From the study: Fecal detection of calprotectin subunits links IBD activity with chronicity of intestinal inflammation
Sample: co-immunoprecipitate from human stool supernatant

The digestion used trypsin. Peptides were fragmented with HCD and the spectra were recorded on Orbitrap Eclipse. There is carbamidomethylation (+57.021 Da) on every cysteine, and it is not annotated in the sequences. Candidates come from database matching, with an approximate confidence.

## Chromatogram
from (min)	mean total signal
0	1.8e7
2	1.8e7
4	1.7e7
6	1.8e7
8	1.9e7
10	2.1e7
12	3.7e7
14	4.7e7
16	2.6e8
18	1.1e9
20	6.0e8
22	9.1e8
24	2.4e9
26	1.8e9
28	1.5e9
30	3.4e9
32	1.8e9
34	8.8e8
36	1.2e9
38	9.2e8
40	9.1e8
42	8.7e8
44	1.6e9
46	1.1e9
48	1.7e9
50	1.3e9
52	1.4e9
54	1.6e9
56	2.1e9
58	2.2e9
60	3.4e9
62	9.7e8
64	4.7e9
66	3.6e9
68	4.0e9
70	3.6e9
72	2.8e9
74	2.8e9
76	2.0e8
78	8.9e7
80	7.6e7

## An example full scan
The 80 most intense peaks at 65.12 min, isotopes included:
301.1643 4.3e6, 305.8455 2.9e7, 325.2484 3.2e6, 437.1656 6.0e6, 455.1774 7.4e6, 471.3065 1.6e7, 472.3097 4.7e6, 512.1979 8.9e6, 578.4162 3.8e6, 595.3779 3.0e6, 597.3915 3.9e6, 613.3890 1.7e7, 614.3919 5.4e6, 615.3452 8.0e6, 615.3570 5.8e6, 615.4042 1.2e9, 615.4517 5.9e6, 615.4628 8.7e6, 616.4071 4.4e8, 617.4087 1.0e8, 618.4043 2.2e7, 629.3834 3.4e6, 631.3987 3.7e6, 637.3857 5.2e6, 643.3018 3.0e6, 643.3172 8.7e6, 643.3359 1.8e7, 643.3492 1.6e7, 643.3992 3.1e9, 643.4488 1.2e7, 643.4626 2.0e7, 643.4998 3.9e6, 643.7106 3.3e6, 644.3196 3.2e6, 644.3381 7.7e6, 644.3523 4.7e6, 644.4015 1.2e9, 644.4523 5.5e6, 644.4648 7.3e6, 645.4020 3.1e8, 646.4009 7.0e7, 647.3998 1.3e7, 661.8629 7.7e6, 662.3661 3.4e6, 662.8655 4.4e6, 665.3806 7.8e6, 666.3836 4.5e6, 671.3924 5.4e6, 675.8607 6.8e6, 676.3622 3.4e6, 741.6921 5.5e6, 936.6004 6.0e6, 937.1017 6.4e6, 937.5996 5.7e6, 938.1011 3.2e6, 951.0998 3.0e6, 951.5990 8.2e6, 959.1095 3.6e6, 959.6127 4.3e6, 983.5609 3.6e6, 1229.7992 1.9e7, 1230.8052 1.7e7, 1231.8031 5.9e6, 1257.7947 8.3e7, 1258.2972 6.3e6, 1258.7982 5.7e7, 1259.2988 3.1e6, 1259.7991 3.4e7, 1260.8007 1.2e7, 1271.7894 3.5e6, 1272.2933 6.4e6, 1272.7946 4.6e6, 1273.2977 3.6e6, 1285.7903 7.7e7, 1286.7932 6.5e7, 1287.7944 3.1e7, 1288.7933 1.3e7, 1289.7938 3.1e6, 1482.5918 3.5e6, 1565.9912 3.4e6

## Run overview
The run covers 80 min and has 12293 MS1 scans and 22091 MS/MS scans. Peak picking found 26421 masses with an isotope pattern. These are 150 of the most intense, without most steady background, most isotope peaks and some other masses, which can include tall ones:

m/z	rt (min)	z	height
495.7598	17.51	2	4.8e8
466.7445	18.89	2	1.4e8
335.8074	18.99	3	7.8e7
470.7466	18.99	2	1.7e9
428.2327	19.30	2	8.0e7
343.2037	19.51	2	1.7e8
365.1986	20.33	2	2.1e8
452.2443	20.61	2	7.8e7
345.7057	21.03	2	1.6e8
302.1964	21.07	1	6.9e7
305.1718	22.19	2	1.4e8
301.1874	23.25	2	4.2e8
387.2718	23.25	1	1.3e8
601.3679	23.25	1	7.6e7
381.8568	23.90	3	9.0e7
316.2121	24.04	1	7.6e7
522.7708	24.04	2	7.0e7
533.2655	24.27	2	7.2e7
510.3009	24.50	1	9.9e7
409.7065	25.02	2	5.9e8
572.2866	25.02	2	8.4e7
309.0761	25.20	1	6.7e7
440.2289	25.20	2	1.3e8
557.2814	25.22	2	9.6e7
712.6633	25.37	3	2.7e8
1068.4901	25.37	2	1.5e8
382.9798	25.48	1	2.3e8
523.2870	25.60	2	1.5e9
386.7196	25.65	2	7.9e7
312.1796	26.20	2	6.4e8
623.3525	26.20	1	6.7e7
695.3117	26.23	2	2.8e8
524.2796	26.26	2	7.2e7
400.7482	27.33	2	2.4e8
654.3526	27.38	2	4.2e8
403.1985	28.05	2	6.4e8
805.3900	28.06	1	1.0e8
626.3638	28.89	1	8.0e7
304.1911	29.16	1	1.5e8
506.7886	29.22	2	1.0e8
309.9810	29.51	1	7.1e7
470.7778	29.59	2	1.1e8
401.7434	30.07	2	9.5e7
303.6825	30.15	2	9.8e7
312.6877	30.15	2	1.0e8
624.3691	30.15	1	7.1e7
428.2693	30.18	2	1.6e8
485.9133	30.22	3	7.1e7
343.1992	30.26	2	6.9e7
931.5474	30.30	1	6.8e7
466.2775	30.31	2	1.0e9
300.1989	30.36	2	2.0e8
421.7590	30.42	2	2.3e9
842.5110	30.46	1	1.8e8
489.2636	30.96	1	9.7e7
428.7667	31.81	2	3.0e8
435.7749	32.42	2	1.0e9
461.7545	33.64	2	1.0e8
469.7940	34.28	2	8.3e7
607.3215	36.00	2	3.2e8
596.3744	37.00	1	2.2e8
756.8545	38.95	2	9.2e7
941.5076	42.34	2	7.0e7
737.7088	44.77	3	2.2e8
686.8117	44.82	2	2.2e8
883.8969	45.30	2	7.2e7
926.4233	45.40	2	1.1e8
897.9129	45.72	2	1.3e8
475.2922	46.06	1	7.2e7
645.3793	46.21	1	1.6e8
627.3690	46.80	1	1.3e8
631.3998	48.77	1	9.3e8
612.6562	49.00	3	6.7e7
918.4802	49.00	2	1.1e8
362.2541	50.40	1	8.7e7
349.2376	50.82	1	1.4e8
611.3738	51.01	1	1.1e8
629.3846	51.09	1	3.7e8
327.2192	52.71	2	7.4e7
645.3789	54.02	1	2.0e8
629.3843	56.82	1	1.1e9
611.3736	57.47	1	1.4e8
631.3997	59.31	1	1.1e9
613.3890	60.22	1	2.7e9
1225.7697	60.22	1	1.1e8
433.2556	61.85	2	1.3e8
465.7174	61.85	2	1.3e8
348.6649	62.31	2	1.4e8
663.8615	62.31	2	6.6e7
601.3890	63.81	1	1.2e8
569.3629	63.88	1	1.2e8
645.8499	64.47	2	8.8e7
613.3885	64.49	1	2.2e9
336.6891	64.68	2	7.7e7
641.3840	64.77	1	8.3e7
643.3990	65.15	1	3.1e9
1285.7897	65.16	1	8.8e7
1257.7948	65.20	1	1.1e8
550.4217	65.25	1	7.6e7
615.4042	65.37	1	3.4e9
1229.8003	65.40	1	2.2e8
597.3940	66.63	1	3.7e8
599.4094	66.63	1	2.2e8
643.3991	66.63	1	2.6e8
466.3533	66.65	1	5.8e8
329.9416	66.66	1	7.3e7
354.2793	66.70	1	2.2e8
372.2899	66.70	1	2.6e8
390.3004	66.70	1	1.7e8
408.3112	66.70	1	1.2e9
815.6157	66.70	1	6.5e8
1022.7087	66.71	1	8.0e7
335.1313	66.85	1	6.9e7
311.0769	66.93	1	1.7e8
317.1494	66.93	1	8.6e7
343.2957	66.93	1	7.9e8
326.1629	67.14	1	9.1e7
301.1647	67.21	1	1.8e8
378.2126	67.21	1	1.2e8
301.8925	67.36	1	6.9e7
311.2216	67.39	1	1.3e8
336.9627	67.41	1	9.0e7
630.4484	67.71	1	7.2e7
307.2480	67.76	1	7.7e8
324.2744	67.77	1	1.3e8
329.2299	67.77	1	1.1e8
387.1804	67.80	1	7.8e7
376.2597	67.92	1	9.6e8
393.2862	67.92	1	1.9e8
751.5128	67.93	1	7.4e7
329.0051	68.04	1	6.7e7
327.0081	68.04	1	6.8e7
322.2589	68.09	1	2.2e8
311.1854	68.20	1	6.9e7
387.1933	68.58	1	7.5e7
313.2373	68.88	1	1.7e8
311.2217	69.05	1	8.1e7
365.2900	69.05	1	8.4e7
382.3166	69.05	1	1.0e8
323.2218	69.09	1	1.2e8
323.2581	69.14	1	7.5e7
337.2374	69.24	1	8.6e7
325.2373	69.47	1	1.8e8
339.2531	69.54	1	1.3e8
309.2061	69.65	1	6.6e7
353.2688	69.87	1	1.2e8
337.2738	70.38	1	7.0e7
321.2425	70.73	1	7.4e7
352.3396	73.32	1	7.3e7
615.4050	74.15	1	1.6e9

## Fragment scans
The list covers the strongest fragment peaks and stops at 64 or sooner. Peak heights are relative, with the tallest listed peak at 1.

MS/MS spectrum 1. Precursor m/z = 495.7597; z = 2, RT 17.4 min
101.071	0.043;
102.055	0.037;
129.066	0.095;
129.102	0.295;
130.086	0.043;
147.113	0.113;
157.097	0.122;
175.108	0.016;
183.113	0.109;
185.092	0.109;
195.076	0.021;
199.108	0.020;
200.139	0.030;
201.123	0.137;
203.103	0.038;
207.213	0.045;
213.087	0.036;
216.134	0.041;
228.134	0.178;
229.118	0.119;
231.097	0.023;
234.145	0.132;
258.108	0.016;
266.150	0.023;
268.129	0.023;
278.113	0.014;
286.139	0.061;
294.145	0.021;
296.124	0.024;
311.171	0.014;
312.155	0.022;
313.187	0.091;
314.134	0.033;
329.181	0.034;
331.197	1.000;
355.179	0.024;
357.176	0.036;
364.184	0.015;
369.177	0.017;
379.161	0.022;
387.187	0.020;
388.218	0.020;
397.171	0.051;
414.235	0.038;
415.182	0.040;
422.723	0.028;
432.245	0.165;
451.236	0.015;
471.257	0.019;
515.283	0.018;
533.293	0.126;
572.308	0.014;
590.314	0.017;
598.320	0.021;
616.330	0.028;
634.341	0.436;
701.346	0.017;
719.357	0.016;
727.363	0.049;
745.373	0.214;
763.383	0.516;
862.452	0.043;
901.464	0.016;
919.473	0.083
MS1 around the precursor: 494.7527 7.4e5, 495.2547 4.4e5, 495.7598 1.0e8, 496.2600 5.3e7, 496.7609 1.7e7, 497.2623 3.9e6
Labelled peaks: 147.113 (y1) | 234.145 (y2) | 331.197 (y3) | 432.245 (y4) | 533.293 (y5) | 634.341 (y6) | 763.383 (y7) | 862.452 (y8) | 919.473 (y9) | 129.066 (b2) | 228.134 (b3) | 357.176 (b4) | 129.102 (y1-H2O) | 130.086 (y1-NH3) | 216.134 (y2-H2O) | 313.187 (y3-H2O) | 414.235 (y4-H2O) | 515.283 (y5-H2O) | 616.330 (y6-H2O) | 745.373 (y7-H2O) | 422.723 (y8-H2O++) | 901.464 (y9-H2O) | 451.236 (y9-H2O++) | 101.071 (a2) | 200.139 (a3) | 329.181 (a4) | 157.097 (int. GV) | 175.108 (int. TT-CO) | 185.092 (int. PS) | 199.108 (int. TP) | 201.123 (int. VE-CO) | 203.103 (int. TT) | 213.087 (int. ET-H2O) | 229.118 (int. VE) | 231.097 (int. ET) | 268.129 (int. GVE-H2O) | 286.139 (int. GVE) | 387.187 (int. GVET) | 102.055 (Imm-E)
Interpretation: AGVETTTPSK
Confidence: secure
Lower-ranked matches: none
From: Immunoglobulin lambda constant 2 (IGLC2, P0DOY2) (or a close relative)

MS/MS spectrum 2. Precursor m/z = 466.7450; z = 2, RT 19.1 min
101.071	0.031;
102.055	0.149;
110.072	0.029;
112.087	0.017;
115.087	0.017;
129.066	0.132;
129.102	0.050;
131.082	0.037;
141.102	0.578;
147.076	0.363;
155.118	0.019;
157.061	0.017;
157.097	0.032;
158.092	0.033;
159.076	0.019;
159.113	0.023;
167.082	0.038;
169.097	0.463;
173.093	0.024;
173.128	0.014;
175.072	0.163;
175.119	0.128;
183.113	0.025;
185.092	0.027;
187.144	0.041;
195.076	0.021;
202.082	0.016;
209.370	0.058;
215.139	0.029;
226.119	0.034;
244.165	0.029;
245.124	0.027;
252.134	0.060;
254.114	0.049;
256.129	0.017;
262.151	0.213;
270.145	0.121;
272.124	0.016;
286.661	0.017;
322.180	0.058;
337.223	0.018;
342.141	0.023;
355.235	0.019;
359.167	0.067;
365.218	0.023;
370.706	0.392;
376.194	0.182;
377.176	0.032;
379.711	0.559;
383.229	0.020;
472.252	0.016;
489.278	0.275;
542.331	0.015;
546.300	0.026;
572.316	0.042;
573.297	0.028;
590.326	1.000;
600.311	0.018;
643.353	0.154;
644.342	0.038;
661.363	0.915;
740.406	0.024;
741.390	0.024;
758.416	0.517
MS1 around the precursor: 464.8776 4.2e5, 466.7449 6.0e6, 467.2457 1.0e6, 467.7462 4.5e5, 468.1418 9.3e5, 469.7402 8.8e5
Labelled peaks: 175.119 (y1) | 489.278 (y4) | 590.326 (y5) | 661.363 (y6) | 758.416 (y7) | 379.711 (y7++) | 175.072 (b2) | 272.124 (b3) | 158.092 (y1-NH3) | 472.252 (y4-NH3) | 572.316 (y5-H2O) | 573.297 (y5-NH3) | 286.661 (y5-H2O++) | 643.353 (y6-H2O) | 644.342 (y6-NH3) | 322.180 (y6-H2O++) | 740.406 (y7-H2O) | 741.390 (y7-NH3) | 370.706 (y7-H2O++) | 157.061 (b2-H2O) | 254.114 (b3-H2O) | 147.076 (a2) | 141.102 (int. PA-CO) | 157.097 (int. SP-CO) | 167.082 (int. SP-H2O) | 169.097 (int. PA) | 173.093 (int. AT) | 185.092 (int. SP) | 252.134 (int. PAT-H2O) | 256.129 (int. SPA) | 270.145 (int. PAT) | 112.087 (Imm-R-NH3)
Interpretation: SSPATADKR
Confidence: secure
Lower-ranked matches: none
From: Protein Shroom3 (SHROOM3, Q8TF72)

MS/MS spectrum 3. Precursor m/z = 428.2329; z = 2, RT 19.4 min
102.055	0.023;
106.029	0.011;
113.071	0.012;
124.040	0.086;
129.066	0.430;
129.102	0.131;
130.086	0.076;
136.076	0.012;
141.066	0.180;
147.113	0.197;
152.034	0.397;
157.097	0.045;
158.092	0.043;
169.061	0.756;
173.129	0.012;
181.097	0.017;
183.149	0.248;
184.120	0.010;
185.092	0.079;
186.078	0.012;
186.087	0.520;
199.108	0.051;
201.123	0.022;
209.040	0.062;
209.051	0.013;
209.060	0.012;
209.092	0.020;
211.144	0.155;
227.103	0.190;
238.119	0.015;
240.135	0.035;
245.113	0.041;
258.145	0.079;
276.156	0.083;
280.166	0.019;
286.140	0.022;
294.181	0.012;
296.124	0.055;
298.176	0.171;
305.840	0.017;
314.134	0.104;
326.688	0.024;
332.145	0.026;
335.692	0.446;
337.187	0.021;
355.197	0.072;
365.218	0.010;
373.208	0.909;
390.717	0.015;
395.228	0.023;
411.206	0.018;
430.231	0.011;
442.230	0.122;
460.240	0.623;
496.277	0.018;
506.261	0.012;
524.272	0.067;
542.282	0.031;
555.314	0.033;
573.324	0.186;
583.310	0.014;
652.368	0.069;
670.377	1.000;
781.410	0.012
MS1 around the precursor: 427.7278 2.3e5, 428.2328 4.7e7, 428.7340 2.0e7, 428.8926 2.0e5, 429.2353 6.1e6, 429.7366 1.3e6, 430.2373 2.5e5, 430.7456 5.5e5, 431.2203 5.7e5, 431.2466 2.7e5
Labelled peaks: 147.113 (y1) | 276.156 (y2) | 373.208 (y3) | 460.240 (y4) | 573.324 (y5) | 670.377 (y6) | 335.692 (y6++) | 186.087 (b2) | 129.102 (y1-H2O) | 130.086 (y1-NH3) | 258.145 (y2-H2O) | 355.197 (y3-H2O) | 442.230 (y4-H2O) | 555.314 (y5-H2O) | 652.368 (y6-H2O) | 326.688 (y6-H2O++) | 781.410 (y7-NH3) | 390.717 (y7-H2O++) | 169.061 (b2-NH3) | 158.092 (a2) | 157.097 (int. SP-CO) | 173.129 (int. LS-CO) | 183.149 (int. PL-CO) | 185.092 (int. SP) | 199.108 (int. PE-CO) | 201.123 (int. LS) | 209.092 (int. PE-H2O) | 211.144 (int. PL) | 227.103 (int. PE) | 280.166 (int. PLS-H2O) | 296.124 (int. SPE-H2O) | 298.176 (int. PLS) | 314.134 (int. SPE) | 395.228 (int. PLSP) | 524.272 (int. PLSPE) | 102.055 (Imm-E)
Interpretation: GQPLSPEK
Confidence: secure
Lower-ranked matches: none
From: Immunoglobulin heavy constant mu (IGHM, P01871)

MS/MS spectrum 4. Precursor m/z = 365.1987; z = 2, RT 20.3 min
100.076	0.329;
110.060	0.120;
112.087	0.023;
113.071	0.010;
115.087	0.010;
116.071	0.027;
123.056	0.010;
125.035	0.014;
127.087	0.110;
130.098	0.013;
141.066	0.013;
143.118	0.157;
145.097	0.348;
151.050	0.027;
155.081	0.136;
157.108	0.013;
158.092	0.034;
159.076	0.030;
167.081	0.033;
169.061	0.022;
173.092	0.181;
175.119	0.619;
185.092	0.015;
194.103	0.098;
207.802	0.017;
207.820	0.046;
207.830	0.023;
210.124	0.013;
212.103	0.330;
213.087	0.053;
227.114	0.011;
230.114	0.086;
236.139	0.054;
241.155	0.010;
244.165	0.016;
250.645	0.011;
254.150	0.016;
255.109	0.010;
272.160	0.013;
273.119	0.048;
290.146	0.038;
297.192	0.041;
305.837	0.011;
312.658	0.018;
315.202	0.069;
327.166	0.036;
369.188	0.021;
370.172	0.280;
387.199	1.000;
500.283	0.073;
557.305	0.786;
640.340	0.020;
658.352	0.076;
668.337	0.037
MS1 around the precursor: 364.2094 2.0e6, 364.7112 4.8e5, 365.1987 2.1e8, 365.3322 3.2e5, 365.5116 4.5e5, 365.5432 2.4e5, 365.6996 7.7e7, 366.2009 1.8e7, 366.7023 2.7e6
Labelled peaks: 175.119 (y1) | 290.146 (y2) | 387.199 (y3) | 500.283 (y4) | 250.645 (y4++) | 557.305 (y5) | 658.352 (y6) | 173.092 (b2) | 230.114 (b3) | 157.108 (y1-H2O) | 158.092 (y1-NH3) | 273.119 (y2-NH3) | 369.188 (y3-H2O) | 370.172 (y3-NH3) | 640.340 (y6-H2O) | 155.081 (b2-H2O) | 212.103 (b3-H2O) | 145.097 (a2) | 141.066 (int. TG-H2O) | 159.076 (int. TG) | 185.092 (int. PD-CO) | 213.087 (int. PD) | 254.150 (int. TGI-H2O) | 272.160 (int. TGI) | 112.087 (Imm-R-NH3)
Interpretation: ATGIPDR
Confidence: secure
Lower-ranked matches: none
From: Immunoglobulin kappa variable 3-20 (IGKV3-20, P01619) (or a close relative)

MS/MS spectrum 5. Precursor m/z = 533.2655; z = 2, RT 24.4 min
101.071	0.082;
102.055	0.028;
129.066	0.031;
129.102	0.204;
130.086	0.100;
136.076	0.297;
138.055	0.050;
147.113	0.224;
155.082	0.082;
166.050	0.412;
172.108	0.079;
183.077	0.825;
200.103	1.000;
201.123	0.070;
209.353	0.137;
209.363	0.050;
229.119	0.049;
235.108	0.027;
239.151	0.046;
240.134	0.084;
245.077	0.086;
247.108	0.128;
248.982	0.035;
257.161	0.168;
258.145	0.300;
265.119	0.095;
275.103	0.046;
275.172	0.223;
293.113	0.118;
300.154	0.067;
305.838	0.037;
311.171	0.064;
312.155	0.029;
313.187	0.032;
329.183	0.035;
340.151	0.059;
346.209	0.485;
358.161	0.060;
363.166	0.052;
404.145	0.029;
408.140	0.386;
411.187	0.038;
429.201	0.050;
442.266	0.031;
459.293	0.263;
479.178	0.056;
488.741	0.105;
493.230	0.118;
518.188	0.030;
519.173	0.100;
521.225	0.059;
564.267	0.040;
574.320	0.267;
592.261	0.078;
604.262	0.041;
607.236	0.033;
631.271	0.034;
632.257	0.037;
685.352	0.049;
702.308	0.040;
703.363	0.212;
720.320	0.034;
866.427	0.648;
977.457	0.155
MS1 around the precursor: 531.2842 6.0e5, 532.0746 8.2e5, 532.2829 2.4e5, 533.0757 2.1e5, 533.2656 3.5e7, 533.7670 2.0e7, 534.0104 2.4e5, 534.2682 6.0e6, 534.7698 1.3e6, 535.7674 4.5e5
Labelled peaks: 147.113 (y1) | 275.172 (y2) | 346.209 (y3) | 459.293 (y4) | 574.320 (y5) | 703.363 (y6) | 866.427 (y7) | 200.103 (b2) | 363.166 (b3) | 607.236 (b5) | 720.320 (b6) | 129.102 (y1-H2O) | 130.086 (y1-NH3) | 257.161 (y2-H2O) | 258.145 (y2-NH3) | 329.183 (y3-NH3) | 442.266 (y4-NH3) | 685.352 (y6-H2O) | 977.457 (y8-NH3) | 488.741 (y8-H2O++) | 183.077 (b2-NH3) | 702.308 (b6-H2O) | 172.108 (a2) | 201.123 (int. DI-CO) | 229.119 (int. DI) | 245.077 (int. ED) | 265.119 (int. YE-CO) | 275.103 (int. YE-H2O) | 293.113 (int. YE) | 300.154 (int. DIA) | 313.187 (int. IAQ) | 340.151 (int. EDI-H2O) | 358.161 (int. EDI) | 408.140 (int. YED) | 429.201 (int. EDIA) | 521.225 (int. YEDI) | 101.071 (Imm-Q) | 102.055 (Imm-E) | 136.076 (Imm-Y)
Interpretation: AQYEDIAQK
Confidence: secure
Lower-ranked matches: none
From: Keratin, type II cytoskeletal 1 (KRT1, P04264) (or a close relative), a common contaminant

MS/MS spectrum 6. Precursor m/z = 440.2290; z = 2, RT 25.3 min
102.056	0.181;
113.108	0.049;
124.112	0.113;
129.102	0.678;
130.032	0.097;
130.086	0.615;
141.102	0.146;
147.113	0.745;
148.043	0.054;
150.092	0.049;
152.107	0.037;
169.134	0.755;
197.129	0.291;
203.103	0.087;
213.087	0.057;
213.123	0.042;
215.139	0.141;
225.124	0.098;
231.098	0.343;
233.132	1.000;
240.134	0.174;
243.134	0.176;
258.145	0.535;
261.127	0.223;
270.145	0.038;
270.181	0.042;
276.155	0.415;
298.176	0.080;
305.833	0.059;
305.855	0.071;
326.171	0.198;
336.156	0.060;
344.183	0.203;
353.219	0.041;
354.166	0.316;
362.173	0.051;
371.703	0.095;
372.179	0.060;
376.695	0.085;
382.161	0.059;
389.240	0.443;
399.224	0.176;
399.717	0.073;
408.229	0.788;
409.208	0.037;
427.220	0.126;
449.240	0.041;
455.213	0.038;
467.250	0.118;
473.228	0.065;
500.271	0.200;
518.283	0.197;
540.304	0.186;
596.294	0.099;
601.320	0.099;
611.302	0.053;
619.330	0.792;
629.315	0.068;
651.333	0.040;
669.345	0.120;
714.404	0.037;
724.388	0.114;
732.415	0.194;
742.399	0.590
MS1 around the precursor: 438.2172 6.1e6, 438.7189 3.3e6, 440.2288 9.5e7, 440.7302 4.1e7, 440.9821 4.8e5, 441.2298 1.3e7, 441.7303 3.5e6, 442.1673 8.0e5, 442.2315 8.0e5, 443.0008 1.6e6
Labelled peaks: 147.113 (y1) | 276.155 (y2) | 389.240 (y3) | 518.283 (y4) | 619.330 (y5) | 732.415 (y6) | 261.127 (b2) | 362.173 (b3) | 129.102 (y1-H2O) | 130.086 (y1-NH3) | 258.145 (y2-H2O) | 500.271 (y4-H2O) | 601.320 (y5-H2O) | 714.404 (y6-H2O) | 197.129 (b2-CH4SO) | 298.176 (b3-CH4SO) | 427.220 (b4-CH4SO) | 540.304 (b5-CH4SO) | 669.345 (b6-CH4SO) | 233.132 (a2) | 408.229 (precursor-CH4SO++) | 203.103 (int. TE-CO) | 213.087 (int. TE-H2O) | 215.139 (int. LT) | 225.124 (int. EL-H2O) | 231.098 (int. TE) | 243.134 (int. EL) | 326.171 (int. LTE-H2O) | 344.183 (int. LTE) | 354.166 (int. ELE-H2O) | 372.179 (int. ELE) | 473.228 (int. TELE) | 102.056 (Imm-E)
Interpretation: M(ox)LTELEK
Confidence: secure
Lower-ranked matches: none
From: Protein S100-A8 (S100A8, P05109)

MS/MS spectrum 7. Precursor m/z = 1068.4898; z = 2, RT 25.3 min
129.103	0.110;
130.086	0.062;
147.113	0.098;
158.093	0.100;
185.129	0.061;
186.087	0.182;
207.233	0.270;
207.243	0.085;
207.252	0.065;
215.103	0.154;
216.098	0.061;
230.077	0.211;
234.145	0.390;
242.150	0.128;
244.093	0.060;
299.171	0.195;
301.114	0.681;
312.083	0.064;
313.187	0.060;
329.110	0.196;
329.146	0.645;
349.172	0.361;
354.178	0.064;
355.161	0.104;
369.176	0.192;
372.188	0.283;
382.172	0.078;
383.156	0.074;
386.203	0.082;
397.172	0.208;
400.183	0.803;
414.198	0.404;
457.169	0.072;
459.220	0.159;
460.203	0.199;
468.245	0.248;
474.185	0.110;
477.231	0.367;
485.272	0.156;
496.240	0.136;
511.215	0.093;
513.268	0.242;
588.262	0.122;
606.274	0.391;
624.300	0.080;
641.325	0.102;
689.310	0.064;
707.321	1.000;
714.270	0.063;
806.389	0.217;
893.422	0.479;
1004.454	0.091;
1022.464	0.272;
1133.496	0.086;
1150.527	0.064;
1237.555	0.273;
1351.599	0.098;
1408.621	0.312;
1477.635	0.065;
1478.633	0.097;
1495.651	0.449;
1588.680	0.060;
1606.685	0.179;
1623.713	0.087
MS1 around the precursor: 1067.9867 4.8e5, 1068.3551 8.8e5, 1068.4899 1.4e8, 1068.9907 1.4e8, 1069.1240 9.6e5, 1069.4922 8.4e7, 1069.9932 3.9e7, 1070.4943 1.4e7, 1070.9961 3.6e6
Labelled peaks: 147.113 (y1) | 234.145 (y2) | 349.172 (y3) | 477.231 (y4) | 606.274 (y5) | 707.321 (y6) | 806.389 (y7) | 893.422 (y8) | 1022.464 (y9) | 1150.527 (y10) | 1237.555 (y11) | 1351.599 (y12) | 1408.621 (y13) | 1495.651 (y14) | 1623.713 (y15) | 215.103 (b2) | 329.146 (b3) | 400.183 (b4) | 513.268 (b5) | 641.325 (b6) | 129.103 (y1-H2O) | 130.086 (y1-NH3) | 459.220 (y4-H2O) | 460.203 (y4-NH3) | 588.262 (y5-H2O) | 689.310 (y6-H2O) | 1004.454 (y9-H2O) | 1133.496 (y10-NH3) | 1477.635 (y14-H2O) | 1478.633 (y14-NH3) | 1606.685 (y15-NH3) | 382.172 (b4-H2O) | 383.156 (b4-NH3) | 496.240 (b5-NH3) | 624.300 (b6-NH3) | 372.188 (a4) | 485.272 (a5) | 158.093 (int. NA-CO) | 185.129 (int. AL) | 186.087 (int. NA) | 216.098 (int. QS) | 230.077 (int. DN) | 242.150 (int. LQ) | 244.093 (int. QD) | 299.171 (int. NAL) | 301.114 (int. DNA) | 313.187 (int. ALQ) | 386.203 (int. LQSG) | 414.198 (int. DNAL) | 474.185 (int. TEQD)
Interpretation: VDNALQSGNSQESVTEQDSK
Confidence: secure
Lower-ranked matches: none
From: Immunoglobulin kappa light chain (P0DOX7) (or a close relative)

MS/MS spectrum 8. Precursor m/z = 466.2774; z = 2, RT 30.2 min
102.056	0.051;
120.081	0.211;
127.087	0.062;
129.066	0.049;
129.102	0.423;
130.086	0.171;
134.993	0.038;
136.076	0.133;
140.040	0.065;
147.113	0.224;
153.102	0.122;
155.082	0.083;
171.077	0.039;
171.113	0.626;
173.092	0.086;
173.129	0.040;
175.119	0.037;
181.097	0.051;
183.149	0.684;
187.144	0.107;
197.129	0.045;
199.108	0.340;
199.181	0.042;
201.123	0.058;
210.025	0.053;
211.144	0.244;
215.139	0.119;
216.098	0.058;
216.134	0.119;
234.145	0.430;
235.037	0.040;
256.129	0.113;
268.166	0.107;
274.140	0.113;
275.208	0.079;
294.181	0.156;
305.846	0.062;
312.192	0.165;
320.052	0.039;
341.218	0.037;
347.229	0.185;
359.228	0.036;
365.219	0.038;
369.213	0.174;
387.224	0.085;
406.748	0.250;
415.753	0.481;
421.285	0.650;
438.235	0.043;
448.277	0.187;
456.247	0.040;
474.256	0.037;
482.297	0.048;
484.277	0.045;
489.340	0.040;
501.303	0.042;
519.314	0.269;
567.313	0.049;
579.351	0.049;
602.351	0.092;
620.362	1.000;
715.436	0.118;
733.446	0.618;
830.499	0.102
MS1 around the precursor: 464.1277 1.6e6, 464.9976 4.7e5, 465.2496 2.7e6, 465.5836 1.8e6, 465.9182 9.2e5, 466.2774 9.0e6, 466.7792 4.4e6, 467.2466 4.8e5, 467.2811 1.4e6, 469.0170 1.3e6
Labelled peaks: 147.113 (y1) | 234.145 (y2) | 347.229 (y3) | 448.277 (y4) | 519.314 (y5) | 620.362 (y6) | 733.446 (y7) | 830.499 (y8) | 415.753 (y8++) | 199.108 (b2) | 312.192 (b3) | 484.277 (b5) | 129.102 (y1-H2O) | 130.086 (y1-NH3) | 216.134 (y2-H2O) | 501.303 (y5-H2O) | 602.351 (y6-H2O) | 715.436 (y7-H2O) | 406.748 (y8-H2O++) | 181.097 (b2-H2O) | 294.181 (b3-H2O) | 567.313 (b6-H2O) | 171.113 (a2) | 155.082 (int. TA-H2O) | 173.092 (int. TA) | 173.129 (int. LS-CO) | 183.149 (int. PL-CO) | 187.144 (int. LT-CO) | 197.129 (int. LT-H2O) | 201.123 (int. LS) | 211.144 (int. PL) | 215.139 (int. LT) | 256.129 (int. TAT-H2O) | 274.140 (int. TAT) | 387.224 (int. LTAT)
Interpretation: TPLTATLSK
Confidence: secure
Lower-ranked matches: none
From: Immunoglobulin heavy constant alpha 1 (IGHA1, P01876)

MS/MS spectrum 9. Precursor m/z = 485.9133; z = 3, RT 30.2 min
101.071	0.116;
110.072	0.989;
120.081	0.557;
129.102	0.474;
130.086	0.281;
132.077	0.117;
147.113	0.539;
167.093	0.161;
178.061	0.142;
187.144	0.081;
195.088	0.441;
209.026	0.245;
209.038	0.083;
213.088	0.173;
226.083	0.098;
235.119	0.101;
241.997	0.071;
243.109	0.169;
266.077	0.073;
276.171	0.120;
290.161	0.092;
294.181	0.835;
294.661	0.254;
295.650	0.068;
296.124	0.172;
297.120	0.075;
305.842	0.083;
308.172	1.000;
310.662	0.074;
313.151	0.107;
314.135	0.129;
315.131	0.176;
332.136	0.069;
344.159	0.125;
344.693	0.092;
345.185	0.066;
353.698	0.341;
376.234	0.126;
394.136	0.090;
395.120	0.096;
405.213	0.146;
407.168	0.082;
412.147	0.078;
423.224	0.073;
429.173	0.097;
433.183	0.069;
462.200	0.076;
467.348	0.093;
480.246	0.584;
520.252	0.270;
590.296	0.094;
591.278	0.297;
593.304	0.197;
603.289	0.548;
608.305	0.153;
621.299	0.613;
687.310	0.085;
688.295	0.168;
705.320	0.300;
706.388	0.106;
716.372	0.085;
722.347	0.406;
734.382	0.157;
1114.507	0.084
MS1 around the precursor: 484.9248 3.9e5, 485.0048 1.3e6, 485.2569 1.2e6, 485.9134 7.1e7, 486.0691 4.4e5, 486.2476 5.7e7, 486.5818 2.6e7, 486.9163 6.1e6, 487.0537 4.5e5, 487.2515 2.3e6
Labelled peaks: 147.113 (y1) | 294.181 (y2) | 423.224 (y3) | 480.246 (y4) | 608.305 (y5) | 722.347 (y6) | 308.172 (b3) | 520.252 (b5) | 621.299 (b6) | 734.382 (b7) | 129.102 (y1-H2O) | 130.086 (y1-NH3) | 276.171 (y2-H2O) | 405.213 (y3-H2O) | 590.296 (y5-H2O) | 591.278 (y5-NH3) | 295.650 (y5-H2O++) | 705.320 (y6-NH3) | 290.161 (b3-H2O) | 603.289 (b6-H2O) | 716.372 (b7-H2O) | 593.304 (a6) | 706.388 (a7) | 167.093 (int. GH-CO) | 195.088 (int. GH) | 213.088 (int. PD) | 235.119 (int. HP) | 243.109 (int. NQ) | 296.124 (int. PDT-H2O) | 297.120 (int. QGE-H2O) | 314.135 (int. PDT) | 315.131 (int. QGE) | 407.168 (int. GHPD) | 429.173 (int. NQGE) | 462.200 (int. QGEF) | 101.071 (Imm-Q) | 110.072 (Imm-H) | 120.081 (Imm-F)
Interpretation: LGHPDTLNQGEFK
Confidence: secure
Lower-ranked matches: none
From: Protein S100-A9 (S100A9, P06702)

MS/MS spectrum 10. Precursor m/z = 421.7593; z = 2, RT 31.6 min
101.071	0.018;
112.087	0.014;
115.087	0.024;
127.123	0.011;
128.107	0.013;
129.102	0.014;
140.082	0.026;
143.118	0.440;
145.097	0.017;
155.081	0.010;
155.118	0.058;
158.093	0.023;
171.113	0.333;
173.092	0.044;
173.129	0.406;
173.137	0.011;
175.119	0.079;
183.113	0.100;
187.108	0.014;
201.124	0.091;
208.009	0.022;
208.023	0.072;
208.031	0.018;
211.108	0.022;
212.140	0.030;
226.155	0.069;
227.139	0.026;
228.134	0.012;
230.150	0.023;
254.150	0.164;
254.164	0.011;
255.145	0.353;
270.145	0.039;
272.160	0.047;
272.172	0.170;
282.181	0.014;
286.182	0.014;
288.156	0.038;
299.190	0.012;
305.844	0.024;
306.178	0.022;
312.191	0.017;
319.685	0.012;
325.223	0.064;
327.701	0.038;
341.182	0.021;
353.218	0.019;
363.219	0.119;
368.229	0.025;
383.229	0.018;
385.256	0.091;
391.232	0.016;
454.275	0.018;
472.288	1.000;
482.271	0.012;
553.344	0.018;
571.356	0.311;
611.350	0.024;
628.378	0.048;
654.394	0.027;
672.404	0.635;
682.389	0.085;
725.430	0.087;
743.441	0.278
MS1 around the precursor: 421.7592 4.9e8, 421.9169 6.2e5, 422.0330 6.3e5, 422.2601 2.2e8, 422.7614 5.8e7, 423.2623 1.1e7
Labelled peaks: 175.119 (y1) | 272.172 (y2) | 385.256 (y3) | 472.288 (y4) | 286.182 (y5++) | 672.404 (y6) | 743.441 (y7) | 171.113 (b2) | 272.160 (b3) | 158.093 (y1-NH3) | 255.145 (y2-NH3) | 368.229 (y3-NH3) | 454.275 (y4-H2O) | 228.134 (y4-NH3++) | 654.394 (y6-H2O) | 327.701 (y6-H2O++) | 725.430 (y7-H2O) | 363.219 (y7-H2O++) | 254.150 (b3-H2O) | 353.218 (b4-H2O) | 143.118 (a2) | 145.097 (int. AT-CO) | 155.081 (int. AT-H2O) | 173.092 (int. AT) | 173.129 (int. TV-CO) | 183.113 (int. TV-H2O) | 187.108 (int. VS) | 201.124 (int. TV) | 270.145 (int. TVS-H2O) | 288.156 (int. TVS) | 112.087 (Imm-R-NH3)
Interpretation: VATVSLPR
Confidence: secure
Lower-ranked matches: none
From: Trypsin (P00761, Sus scrofa), a common contaminant

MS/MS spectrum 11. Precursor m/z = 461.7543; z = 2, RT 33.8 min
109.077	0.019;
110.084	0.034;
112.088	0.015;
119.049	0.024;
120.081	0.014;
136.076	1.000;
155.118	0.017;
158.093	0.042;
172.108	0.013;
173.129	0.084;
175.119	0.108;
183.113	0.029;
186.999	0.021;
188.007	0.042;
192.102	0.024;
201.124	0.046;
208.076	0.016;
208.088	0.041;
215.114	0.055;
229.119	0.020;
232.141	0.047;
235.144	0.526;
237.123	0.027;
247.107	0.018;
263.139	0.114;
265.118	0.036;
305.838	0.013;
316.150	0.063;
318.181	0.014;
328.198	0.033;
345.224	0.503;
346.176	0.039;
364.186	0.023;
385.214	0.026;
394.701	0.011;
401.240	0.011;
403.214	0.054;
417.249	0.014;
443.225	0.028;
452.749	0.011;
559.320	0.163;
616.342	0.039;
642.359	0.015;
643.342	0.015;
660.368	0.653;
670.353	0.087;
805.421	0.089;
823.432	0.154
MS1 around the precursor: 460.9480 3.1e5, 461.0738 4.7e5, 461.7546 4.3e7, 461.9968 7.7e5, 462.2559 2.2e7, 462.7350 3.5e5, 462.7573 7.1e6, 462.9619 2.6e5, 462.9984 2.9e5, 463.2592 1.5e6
Labelled peaks: 175.119 (y1) | 232.141 (y2) | 345.224 (y3) | 559.320 (y5) | 660.368 (y6) | 823.432 (y7) | 263.139 (b2) | 364.186 (b3) | 158.093 (y1-NH3) | 215.114 (y2-NH3) | 328.198 (y3-NH3) | 443.225 (y4-NH3) | 642.359 (y6-H2O) | 643.342 (y6-NH3) | 805.421 (y7-H2O) | 403.214 (y7-H2O++) | 346.176 (b3-H2O) | 235.144 (a2) | 452.749 (precursor-H2O++) | 173.129 (int. TV-CO) | 183.113 (int. TV-H2O) | 201.124 (int. TV) | 229.119 (int. DL) | 237.123 (int. YT-CO) | 247.107 (int. YT-H2O) | 265.118 (int. YT) | 316.150 (int. TVD) | 112.088 (Imm-R-NH3) | 136.076 (Imm-Y)
Interpretation: VYTVDLGR
Confidence: secure
Lower-ranked matches: none
From: Polymeric immunoglobulin receptor (PIGR, P01833)

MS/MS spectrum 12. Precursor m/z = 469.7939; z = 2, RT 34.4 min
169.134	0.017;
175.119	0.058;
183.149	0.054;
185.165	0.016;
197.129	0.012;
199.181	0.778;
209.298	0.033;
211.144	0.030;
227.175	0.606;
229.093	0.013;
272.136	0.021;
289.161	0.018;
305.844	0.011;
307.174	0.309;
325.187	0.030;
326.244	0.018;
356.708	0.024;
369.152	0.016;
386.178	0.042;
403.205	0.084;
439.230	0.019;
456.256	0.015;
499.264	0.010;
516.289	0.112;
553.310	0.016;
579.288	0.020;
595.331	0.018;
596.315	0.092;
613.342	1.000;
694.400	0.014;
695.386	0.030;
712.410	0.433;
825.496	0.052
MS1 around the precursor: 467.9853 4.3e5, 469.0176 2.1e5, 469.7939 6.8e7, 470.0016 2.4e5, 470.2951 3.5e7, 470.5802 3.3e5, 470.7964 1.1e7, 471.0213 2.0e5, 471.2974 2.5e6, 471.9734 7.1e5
Labelled peaks: 175.119 (y1) | 289.161 (y2) | 403.205 (y3) | 516.289 (y4) | 613.342 (y5) | 307.174 (y5++) | 712.410 (y6) | 356.708 (y6++) | 825.496 (y7) | 227.175 (b2) | 326.244 (b3) | 272.136 (y2-NH3) | 386.178 (y3-NH3) | 499.264 (y4-NH3) | 596.315 (y5-NH3) | 695.386 (y6-NH3) | 199.181 (a2) | 169.134 (int. VP-CO) | 183.149 (int. PL-CO) | 197.129 (int. VP) | 211.144 (int. PL) | 229.093 (int. NN) | 325.187 (int. PLN) | 439.230 (int. PLNN)
Interpretation: IIVPLNNR
Confidence: secure
Lower-ranked matches: none
From: Immunoglobulin J chain (JCHAIN, P01591)

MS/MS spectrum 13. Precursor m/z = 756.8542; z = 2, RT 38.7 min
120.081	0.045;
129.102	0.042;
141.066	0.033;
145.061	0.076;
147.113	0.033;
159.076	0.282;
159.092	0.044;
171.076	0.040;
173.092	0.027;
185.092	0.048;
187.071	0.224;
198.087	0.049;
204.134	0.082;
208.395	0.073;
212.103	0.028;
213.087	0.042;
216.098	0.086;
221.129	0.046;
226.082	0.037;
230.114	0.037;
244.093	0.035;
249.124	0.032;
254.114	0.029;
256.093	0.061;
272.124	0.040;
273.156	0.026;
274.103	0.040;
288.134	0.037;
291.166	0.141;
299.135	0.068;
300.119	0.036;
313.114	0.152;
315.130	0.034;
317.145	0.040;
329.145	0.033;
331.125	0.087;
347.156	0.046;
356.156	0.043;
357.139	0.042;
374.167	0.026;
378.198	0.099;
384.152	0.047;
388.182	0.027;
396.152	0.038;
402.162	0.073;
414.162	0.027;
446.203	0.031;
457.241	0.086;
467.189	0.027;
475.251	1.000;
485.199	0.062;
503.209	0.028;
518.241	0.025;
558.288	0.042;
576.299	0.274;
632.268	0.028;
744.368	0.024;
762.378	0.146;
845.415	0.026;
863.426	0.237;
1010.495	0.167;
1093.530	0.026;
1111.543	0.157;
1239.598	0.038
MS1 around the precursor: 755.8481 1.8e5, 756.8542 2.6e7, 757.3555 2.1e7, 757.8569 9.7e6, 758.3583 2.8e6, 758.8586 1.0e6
Labelled peaks: 147.113 (y1) | 204.134 (y2) | 291.166 (y3) | 378.198 (y4) | 475.251 (y5) | 576.299 (y6) | 762.378 (y7) | 863.426 (y8) | 1010.495 (y9) | 1111.543 (y10) | 1239.598 (y12) | 187.071 (b2) | 274.103 (b3) | 331.125 (b4) | 402.162 (b5) | 503.209 (b6) | 129.102 (y1-H2O) | 273.156 (y3-H2O) | 457.241 (y5-H2O) | 558.288 (y6-H2O) | 744.368 (y7-H2O) | 845.415 (y8-H2O) | 1093.530 (y10-H2O) | 256.093 (b3-H2O) | 313.114 (b4-H2O) | 384.152 (b5-H2O) | 485.199 (b6-H2O) | 632.268 (b7-H2O) | 159.076 (a2) | 374.167 (a5) | 145.061 (int. SG) | 173.092 (int. AT) | 185.092 (int. PS) | 198.087 (int. ASG-H2O) | 212.103 (int. GAT-H2O) | 216.098 (int. ASG) | 221.129 (int. TF-CO) | 230.114 (int. GAT) | 249.124 (int. TF) | 254.114 (int. PSS-H2O) | 272.124 (int. PSS) | 288.134 (int. TW) | 317.145 (int. SGAT) | 329.145 (int. PSSG) | 120.081 (Imm-F) | 159.092 (Imm-W)
Interpretation: DASGATFTWTPSSGK
Confidence: secure
Lower-ranked matches: none
From: Immunoglobulin alpha-2 heavy chain (P0DOX2) (or a close relative)

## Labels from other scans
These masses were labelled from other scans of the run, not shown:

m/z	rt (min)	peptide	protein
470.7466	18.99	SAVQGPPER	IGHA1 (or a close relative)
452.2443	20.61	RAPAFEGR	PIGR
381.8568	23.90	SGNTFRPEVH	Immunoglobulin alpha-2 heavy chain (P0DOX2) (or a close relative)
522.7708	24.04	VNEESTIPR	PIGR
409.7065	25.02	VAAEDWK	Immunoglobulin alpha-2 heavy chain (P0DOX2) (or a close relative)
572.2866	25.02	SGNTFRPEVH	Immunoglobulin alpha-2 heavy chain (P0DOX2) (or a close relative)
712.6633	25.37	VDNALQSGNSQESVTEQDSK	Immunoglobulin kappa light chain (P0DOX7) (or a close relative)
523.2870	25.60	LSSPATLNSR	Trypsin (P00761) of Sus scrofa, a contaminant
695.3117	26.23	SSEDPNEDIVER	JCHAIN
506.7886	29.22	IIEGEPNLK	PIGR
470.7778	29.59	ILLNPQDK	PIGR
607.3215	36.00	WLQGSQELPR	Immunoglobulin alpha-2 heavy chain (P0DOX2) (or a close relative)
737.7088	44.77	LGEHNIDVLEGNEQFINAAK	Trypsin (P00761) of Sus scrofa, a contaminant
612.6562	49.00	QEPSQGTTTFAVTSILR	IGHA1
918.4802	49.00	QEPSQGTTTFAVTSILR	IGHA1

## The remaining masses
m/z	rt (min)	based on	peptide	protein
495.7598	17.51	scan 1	AGVETTTPSK	IGLC2 (or a close relative)
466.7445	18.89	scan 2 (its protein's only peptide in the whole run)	SSPATADKR	SHROOM3 (rests on one peptide)
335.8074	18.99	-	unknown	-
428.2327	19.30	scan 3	GQPLSPEK	IGHM
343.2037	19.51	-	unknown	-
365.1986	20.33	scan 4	ATGIPDR	IGKV3-20 (or a close relative)
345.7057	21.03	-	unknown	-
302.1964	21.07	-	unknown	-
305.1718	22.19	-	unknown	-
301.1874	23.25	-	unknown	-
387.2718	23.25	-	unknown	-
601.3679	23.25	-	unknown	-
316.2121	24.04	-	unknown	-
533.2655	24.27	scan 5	AQYEDIAQK	KRT1 (or a close relative), a contaminant
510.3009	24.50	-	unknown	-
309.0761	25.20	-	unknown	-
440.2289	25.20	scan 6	M(ox)LTELEK	S100A8
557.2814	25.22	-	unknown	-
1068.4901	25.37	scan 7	VDNALQSGNSQESVTEQDSK	Immunoglobulin kappa light chain (P0DOX7) (or a close relative)
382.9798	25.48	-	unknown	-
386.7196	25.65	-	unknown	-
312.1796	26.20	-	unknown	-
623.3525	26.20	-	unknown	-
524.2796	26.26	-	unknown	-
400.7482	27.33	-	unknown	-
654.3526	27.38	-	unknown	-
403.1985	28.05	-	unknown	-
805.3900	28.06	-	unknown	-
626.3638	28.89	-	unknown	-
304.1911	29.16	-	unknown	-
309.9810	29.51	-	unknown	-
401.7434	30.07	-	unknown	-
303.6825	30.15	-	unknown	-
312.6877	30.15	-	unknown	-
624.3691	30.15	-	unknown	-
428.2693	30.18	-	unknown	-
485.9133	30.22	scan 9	LGHPDTLNQGEFK	S100A9
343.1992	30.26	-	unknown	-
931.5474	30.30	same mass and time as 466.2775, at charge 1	TPLTATLSK	IGHA1
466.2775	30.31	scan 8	TPLTATLSK	IGHA1
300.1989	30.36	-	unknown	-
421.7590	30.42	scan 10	VATVSLPR	Trypsin (P00761) of Sus scrofa, a contaminant
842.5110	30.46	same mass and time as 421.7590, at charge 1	VATVSLPR	Trypsin (P00761) of Sus scrofa, a contaminant
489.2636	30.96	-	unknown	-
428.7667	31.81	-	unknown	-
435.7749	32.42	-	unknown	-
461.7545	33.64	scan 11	VYTVDLGR	PIGR
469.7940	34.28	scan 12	IIVPLNNR	JCHAIN
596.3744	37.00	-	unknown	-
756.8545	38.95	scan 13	DASGATFTWTPSSGK	Immunoglobulin alpha-2 heavy chain (P0DOX2) (or a close relative)
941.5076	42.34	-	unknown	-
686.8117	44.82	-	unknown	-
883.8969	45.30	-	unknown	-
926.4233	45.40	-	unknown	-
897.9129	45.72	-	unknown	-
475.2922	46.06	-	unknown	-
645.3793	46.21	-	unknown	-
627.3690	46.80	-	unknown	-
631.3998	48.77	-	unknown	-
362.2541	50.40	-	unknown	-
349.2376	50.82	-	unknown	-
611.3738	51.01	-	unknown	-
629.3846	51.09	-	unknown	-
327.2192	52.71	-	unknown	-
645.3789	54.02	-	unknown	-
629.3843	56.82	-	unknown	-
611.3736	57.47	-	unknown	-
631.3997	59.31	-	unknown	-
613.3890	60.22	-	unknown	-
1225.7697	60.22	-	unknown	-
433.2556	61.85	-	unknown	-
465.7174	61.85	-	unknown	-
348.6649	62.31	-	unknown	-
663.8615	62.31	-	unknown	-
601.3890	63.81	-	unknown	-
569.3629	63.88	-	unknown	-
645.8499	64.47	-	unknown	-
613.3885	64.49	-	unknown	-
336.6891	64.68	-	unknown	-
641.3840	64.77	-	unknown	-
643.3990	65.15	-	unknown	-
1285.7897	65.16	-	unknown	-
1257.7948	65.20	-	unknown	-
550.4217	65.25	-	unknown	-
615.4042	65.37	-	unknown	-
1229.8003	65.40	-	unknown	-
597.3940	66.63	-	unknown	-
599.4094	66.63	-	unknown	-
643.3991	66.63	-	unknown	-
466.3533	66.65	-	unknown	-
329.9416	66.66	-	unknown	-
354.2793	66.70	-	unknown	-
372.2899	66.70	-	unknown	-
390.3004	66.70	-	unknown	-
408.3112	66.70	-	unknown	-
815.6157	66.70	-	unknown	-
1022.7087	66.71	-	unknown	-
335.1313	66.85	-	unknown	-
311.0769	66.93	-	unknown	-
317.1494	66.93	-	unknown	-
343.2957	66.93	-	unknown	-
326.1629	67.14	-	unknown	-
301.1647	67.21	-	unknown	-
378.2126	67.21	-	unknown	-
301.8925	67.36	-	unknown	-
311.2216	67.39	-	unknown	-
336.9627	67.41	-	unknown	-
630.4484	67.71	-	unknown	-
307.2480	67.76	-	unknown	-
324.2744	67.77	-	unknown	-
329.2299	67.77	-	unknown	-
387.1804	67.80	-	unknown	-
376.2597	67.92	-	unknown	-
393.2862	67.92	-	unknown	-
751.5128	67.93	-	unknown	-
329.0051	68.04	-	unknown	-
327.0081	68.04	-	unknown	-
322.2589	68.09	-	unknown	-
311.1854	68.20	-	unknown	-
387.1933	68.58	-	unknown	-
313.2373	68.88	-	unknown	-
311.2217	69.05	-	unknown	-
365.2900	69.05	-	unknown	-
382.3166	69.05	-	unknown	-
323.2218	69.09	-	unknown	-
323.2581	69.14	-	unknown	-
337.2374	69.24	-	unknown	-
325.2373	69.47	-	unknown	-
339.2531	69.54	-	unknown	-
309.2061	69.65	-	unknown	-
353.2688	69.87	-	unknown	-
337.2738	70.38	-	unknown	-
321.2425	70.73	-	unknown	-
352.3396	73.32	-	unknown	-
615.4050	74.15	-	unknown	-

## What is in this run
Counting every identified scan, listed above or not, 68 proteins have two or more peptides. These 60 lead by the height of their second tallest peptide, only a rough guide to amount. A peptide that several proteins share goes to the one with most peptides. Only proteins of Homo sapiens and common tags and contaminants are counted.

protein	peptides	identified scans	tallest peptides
Trypsin (P00761, Sus scrofa), a common contaminant	16	359	2.3e9 1.5e9 2.2e8
Immunoglobulin heavy constant alpha 1 (IGHA1, P01876)	9	199	1.7e9 1.0e9 1.1e8
Immunoglobulin alpha-2 heavy chain (P0DOX2)	40	410	5.9e8 3.2e8 1.7e8
Polymeric immunoglobulin receptor (PIGR, P01833)	25	184	1.1e8 1.0e8 1.0e8
Immunoglobulin kappa light chain (P0DOX7)	28	375	2.7e8 9.1e7 5.7e7
Immunoglobulin J chain (JCHAIN, P01591)	10	88	2.8e8 8.3e7 7.5e6
Protein S100-A9 (S100A9, P06702)	8	214	7.1e7 5.1e7 4.4e7
Immunoglobulin lambda-1 light chain (P0DOX8) (or a close relative)	7	60	4.8e7 4.7e7 2.0e7
Protein S100-A8 (S100A8, P05109)	8	96	1.3e8 4.4e7 9.5e6
Immunoglobulin heavy constant mu (IGHM, P01871)	15	150	8.0e7 4.2e7 2.9e7
Immunoglobulin lambda constant 2 (IGLC2, P0DOY2) (or a close relative)	16	147	4.8e8 4.1e7 2.2e7
Immunoglobulin kappa variable 3-20 (IGKV3-20, P01619)	10	79	2.1e8 4.0e7 1.7e7
Keratin, type II cytoskeletal 1 (KRT1, P04264), a common contaminant	43	259	7.2e7 3.3e7 3.1e7
Immunoglobulin kappa variable 3D-11 (IGKV3D-11, A0A0A0MRZ8) (or a close relative)	2	20	4.4e7 3.3e7
Keratin, type I cytoskeletal 10 (KRT10, P13645), a common contaminant	27	158	2.9e7 2.4e7 1.5e7
Keratin, type I cytoskeletal 9 (KRT9, P35527), a common contaminant	17	105	3.5e7 2.2e7 1.1e7
Keratin, type II cytoskeletal 2 epidermal (KRT2, P35908), a common contaminant	17	52	3.0e7 2.0e7 6.5e6
Immunoglobulin G-binding protein A (spa, P38507, Staphylococcus aureus), a common contaminant	15	81	3.0e7 1.5e7 1.5e7
Immunoglobulin heavy variable 3-72 (IGHV3-72, A0A0B4J1Y9)	6	36	1.7e7 1.4e7 8.3e6
Albumin (ALB, P02769, Bos taurus), a common contaminant	12	43	1.3e7 1.1e7 1.0e7
Immunoglobulin kappa variable 1-27 (IGKV1-27, A0A075B6S5) (or a close relative)	5	15	1.1e7 9.9e6 4.5e6
Keratin, type II cytoskeletal 5 (KRT5, P13647), a common contaminant	8	18	8.8e6 8.4e6 5.5e6
Immunoglobulin kappa variable 4-1 (IGKV4-1, P06312)	7	56	1.2e7 7.9e6 3.8e6
Immunoglobulin kappa variable 2D-28 (IGKV2D-28, P01615)	5	22	3.9e7 6.8e6 5.4e6
Immunoglobulin heavy variable 3-74 (IGHV3-74, A0A0B4J1X5)	5	22	1.0e7 6.8e6 3.9e6
Neutrophil elastase (ELANE, P08246)	2	27	3.6e7 6.6e6
Cathepsin G (CTSG, P08311)	5	33	1.0e7 6.3e6 2.1e6
Immunoglobulin heavy variable 3-15 (IGHV3-15, A0A0B4J1V0)	2	11	1.3e7 5.9e6
Calcium-activated chloride channel regulator 1 (CLCA1, A8K7I4)	11	32	1.0e7 5.2e6 3.1e6
Immunoglobulin heavy variable 3-7 (IGHV3-7, P01780)	3	16	9.5e6 5.0e6 4.1e6
Probable non-functional immunoglobulin kappa variable 2D-24 (IGKV2D-24, A0A075B6R9) (or a close relative)	3	11	6.3e7 5.0e6 1.5e6
Myeloperoxidase (MPO, P05164)	10	23	4.0e6 3.8e6 2.4e6
Immunoglobulin lambda variable 3-27 (IGLV3-27, P01718) (or a close relative)	2	11	3.9e6 3.8e6
Immunoglobulin kappa variable 1-6 (IGKV1-6, A0A0C4DH72)	6	13	7.3e6 3.7e6 1.6e6
Immunoglobulin gamma-1 heavy chain (P0DOX5)	6	15	4.4e6 3.3e6 2.7e6
Keratin, type II cytoskeletal 6A (KRT6A, P02538), a common contaminant	8	20	3.2e6 3.1e6 2.3e6
Beta-lactoglobulin (LGB, P02754, Bos taurus), a common contaminant	5	9	2.1e7 2.7e6 7.4e5
Immunoglobulin lambda variable 1-47 (IGLV1-47, P01700)	6	12	3.5e6 2.6e6 2.2e6
Zymogen granule membrane protein 16 (ZG16, O60844)	4	17	7.6e6 2.4e6 1.6e6
Immunoglobulin kappa variable 3D-15 (IGKV3D-15, A0A087WSY6)	6	11	2.5e6 2.2e6 1.3e6
Immunoglobulin heavy variable 3-30-5 (IGHV3-30-5, P0DP03) (or a close relative)	2	7	7.8e6 2.2e6
Immunoglobulin lambda variable 1-51 (IGLV1-51, P01701)	2	9	6.4e6 2.1e6
IgGFc-binding protein (FCGBP, Q9Y6R7)	3	6	3.0e6 2.0e6 8.1e5
Keratin, type I cytoskeletal 16 (KRT16, P08779), a common contaminant	5	12	2.6e6 1.8e6 1.4e6
Immunoglobulin kappa variable 2-30 (IGKV2-30, P06310)	3	5	1.8e6 1.8e6 6.6e5
Pancreatic secretory granule membrane major glycoprotein GP2 (GP2, P55259)	3	27	7.7e6 1.7e6 1.4e6
Immunoglobulin lambda variable 3-19 (IGLV3-19, P01714)	2	7	4.7e6 1.5e6
Eosinophil cationic protein (RNASE3, P12724)	2	3	3.7e6 1.5e6
Dermcidin (DCD, P81605), a common contaminant	3	12	1.4e7 1.4e6 8.7e5
Scavenger receptor cysteine-rich domain-containing protein DMBT1 (DMBT1, Q9UGM3)	3	8	5.8e6 1.4e6 8.7e5
Chymotrypsin-like elastase family member 3A (CELA3A, P09093)	3	6	4.5e6 1.4e6 7.5e5
Actin, cytoplasmic 2 (ACTG1, P63261) (or a close relative)	3	4	2.7e6 1.4e6 1.0e6
Serine protease 1 (PRSS1, P07477)	2	10	1.9e7 1.3e6
Keratin, type I cytoskeletal 14 (KRT14, P02533), a common contaminant	3	7	5.2e6 1.3e6 7.3e5
Trypsin-2 (PRSS2, P07478)	2	7	1.1e6 9.5e5
Chymotrypsin-C (CTRC, Q99895)	4	11	1.6e6 9.0e5 8.1e5
Lactotransferrin (LTF, P02788)	2	4	1.8e6 8.8e5
Hornerin (HRNR, Q86YZ3), a common contaminant	9	16	1.2e6 7.8e5 6.2e5
Histone H2B type 1-J (H2BC11, P06899) (or a close relative)	2	3	7.7e5 6.6e5
Keratin, type II cytoskeletal 4 (KRT4, P19013), a common contaminant	2	5	1.9e6 5.6e5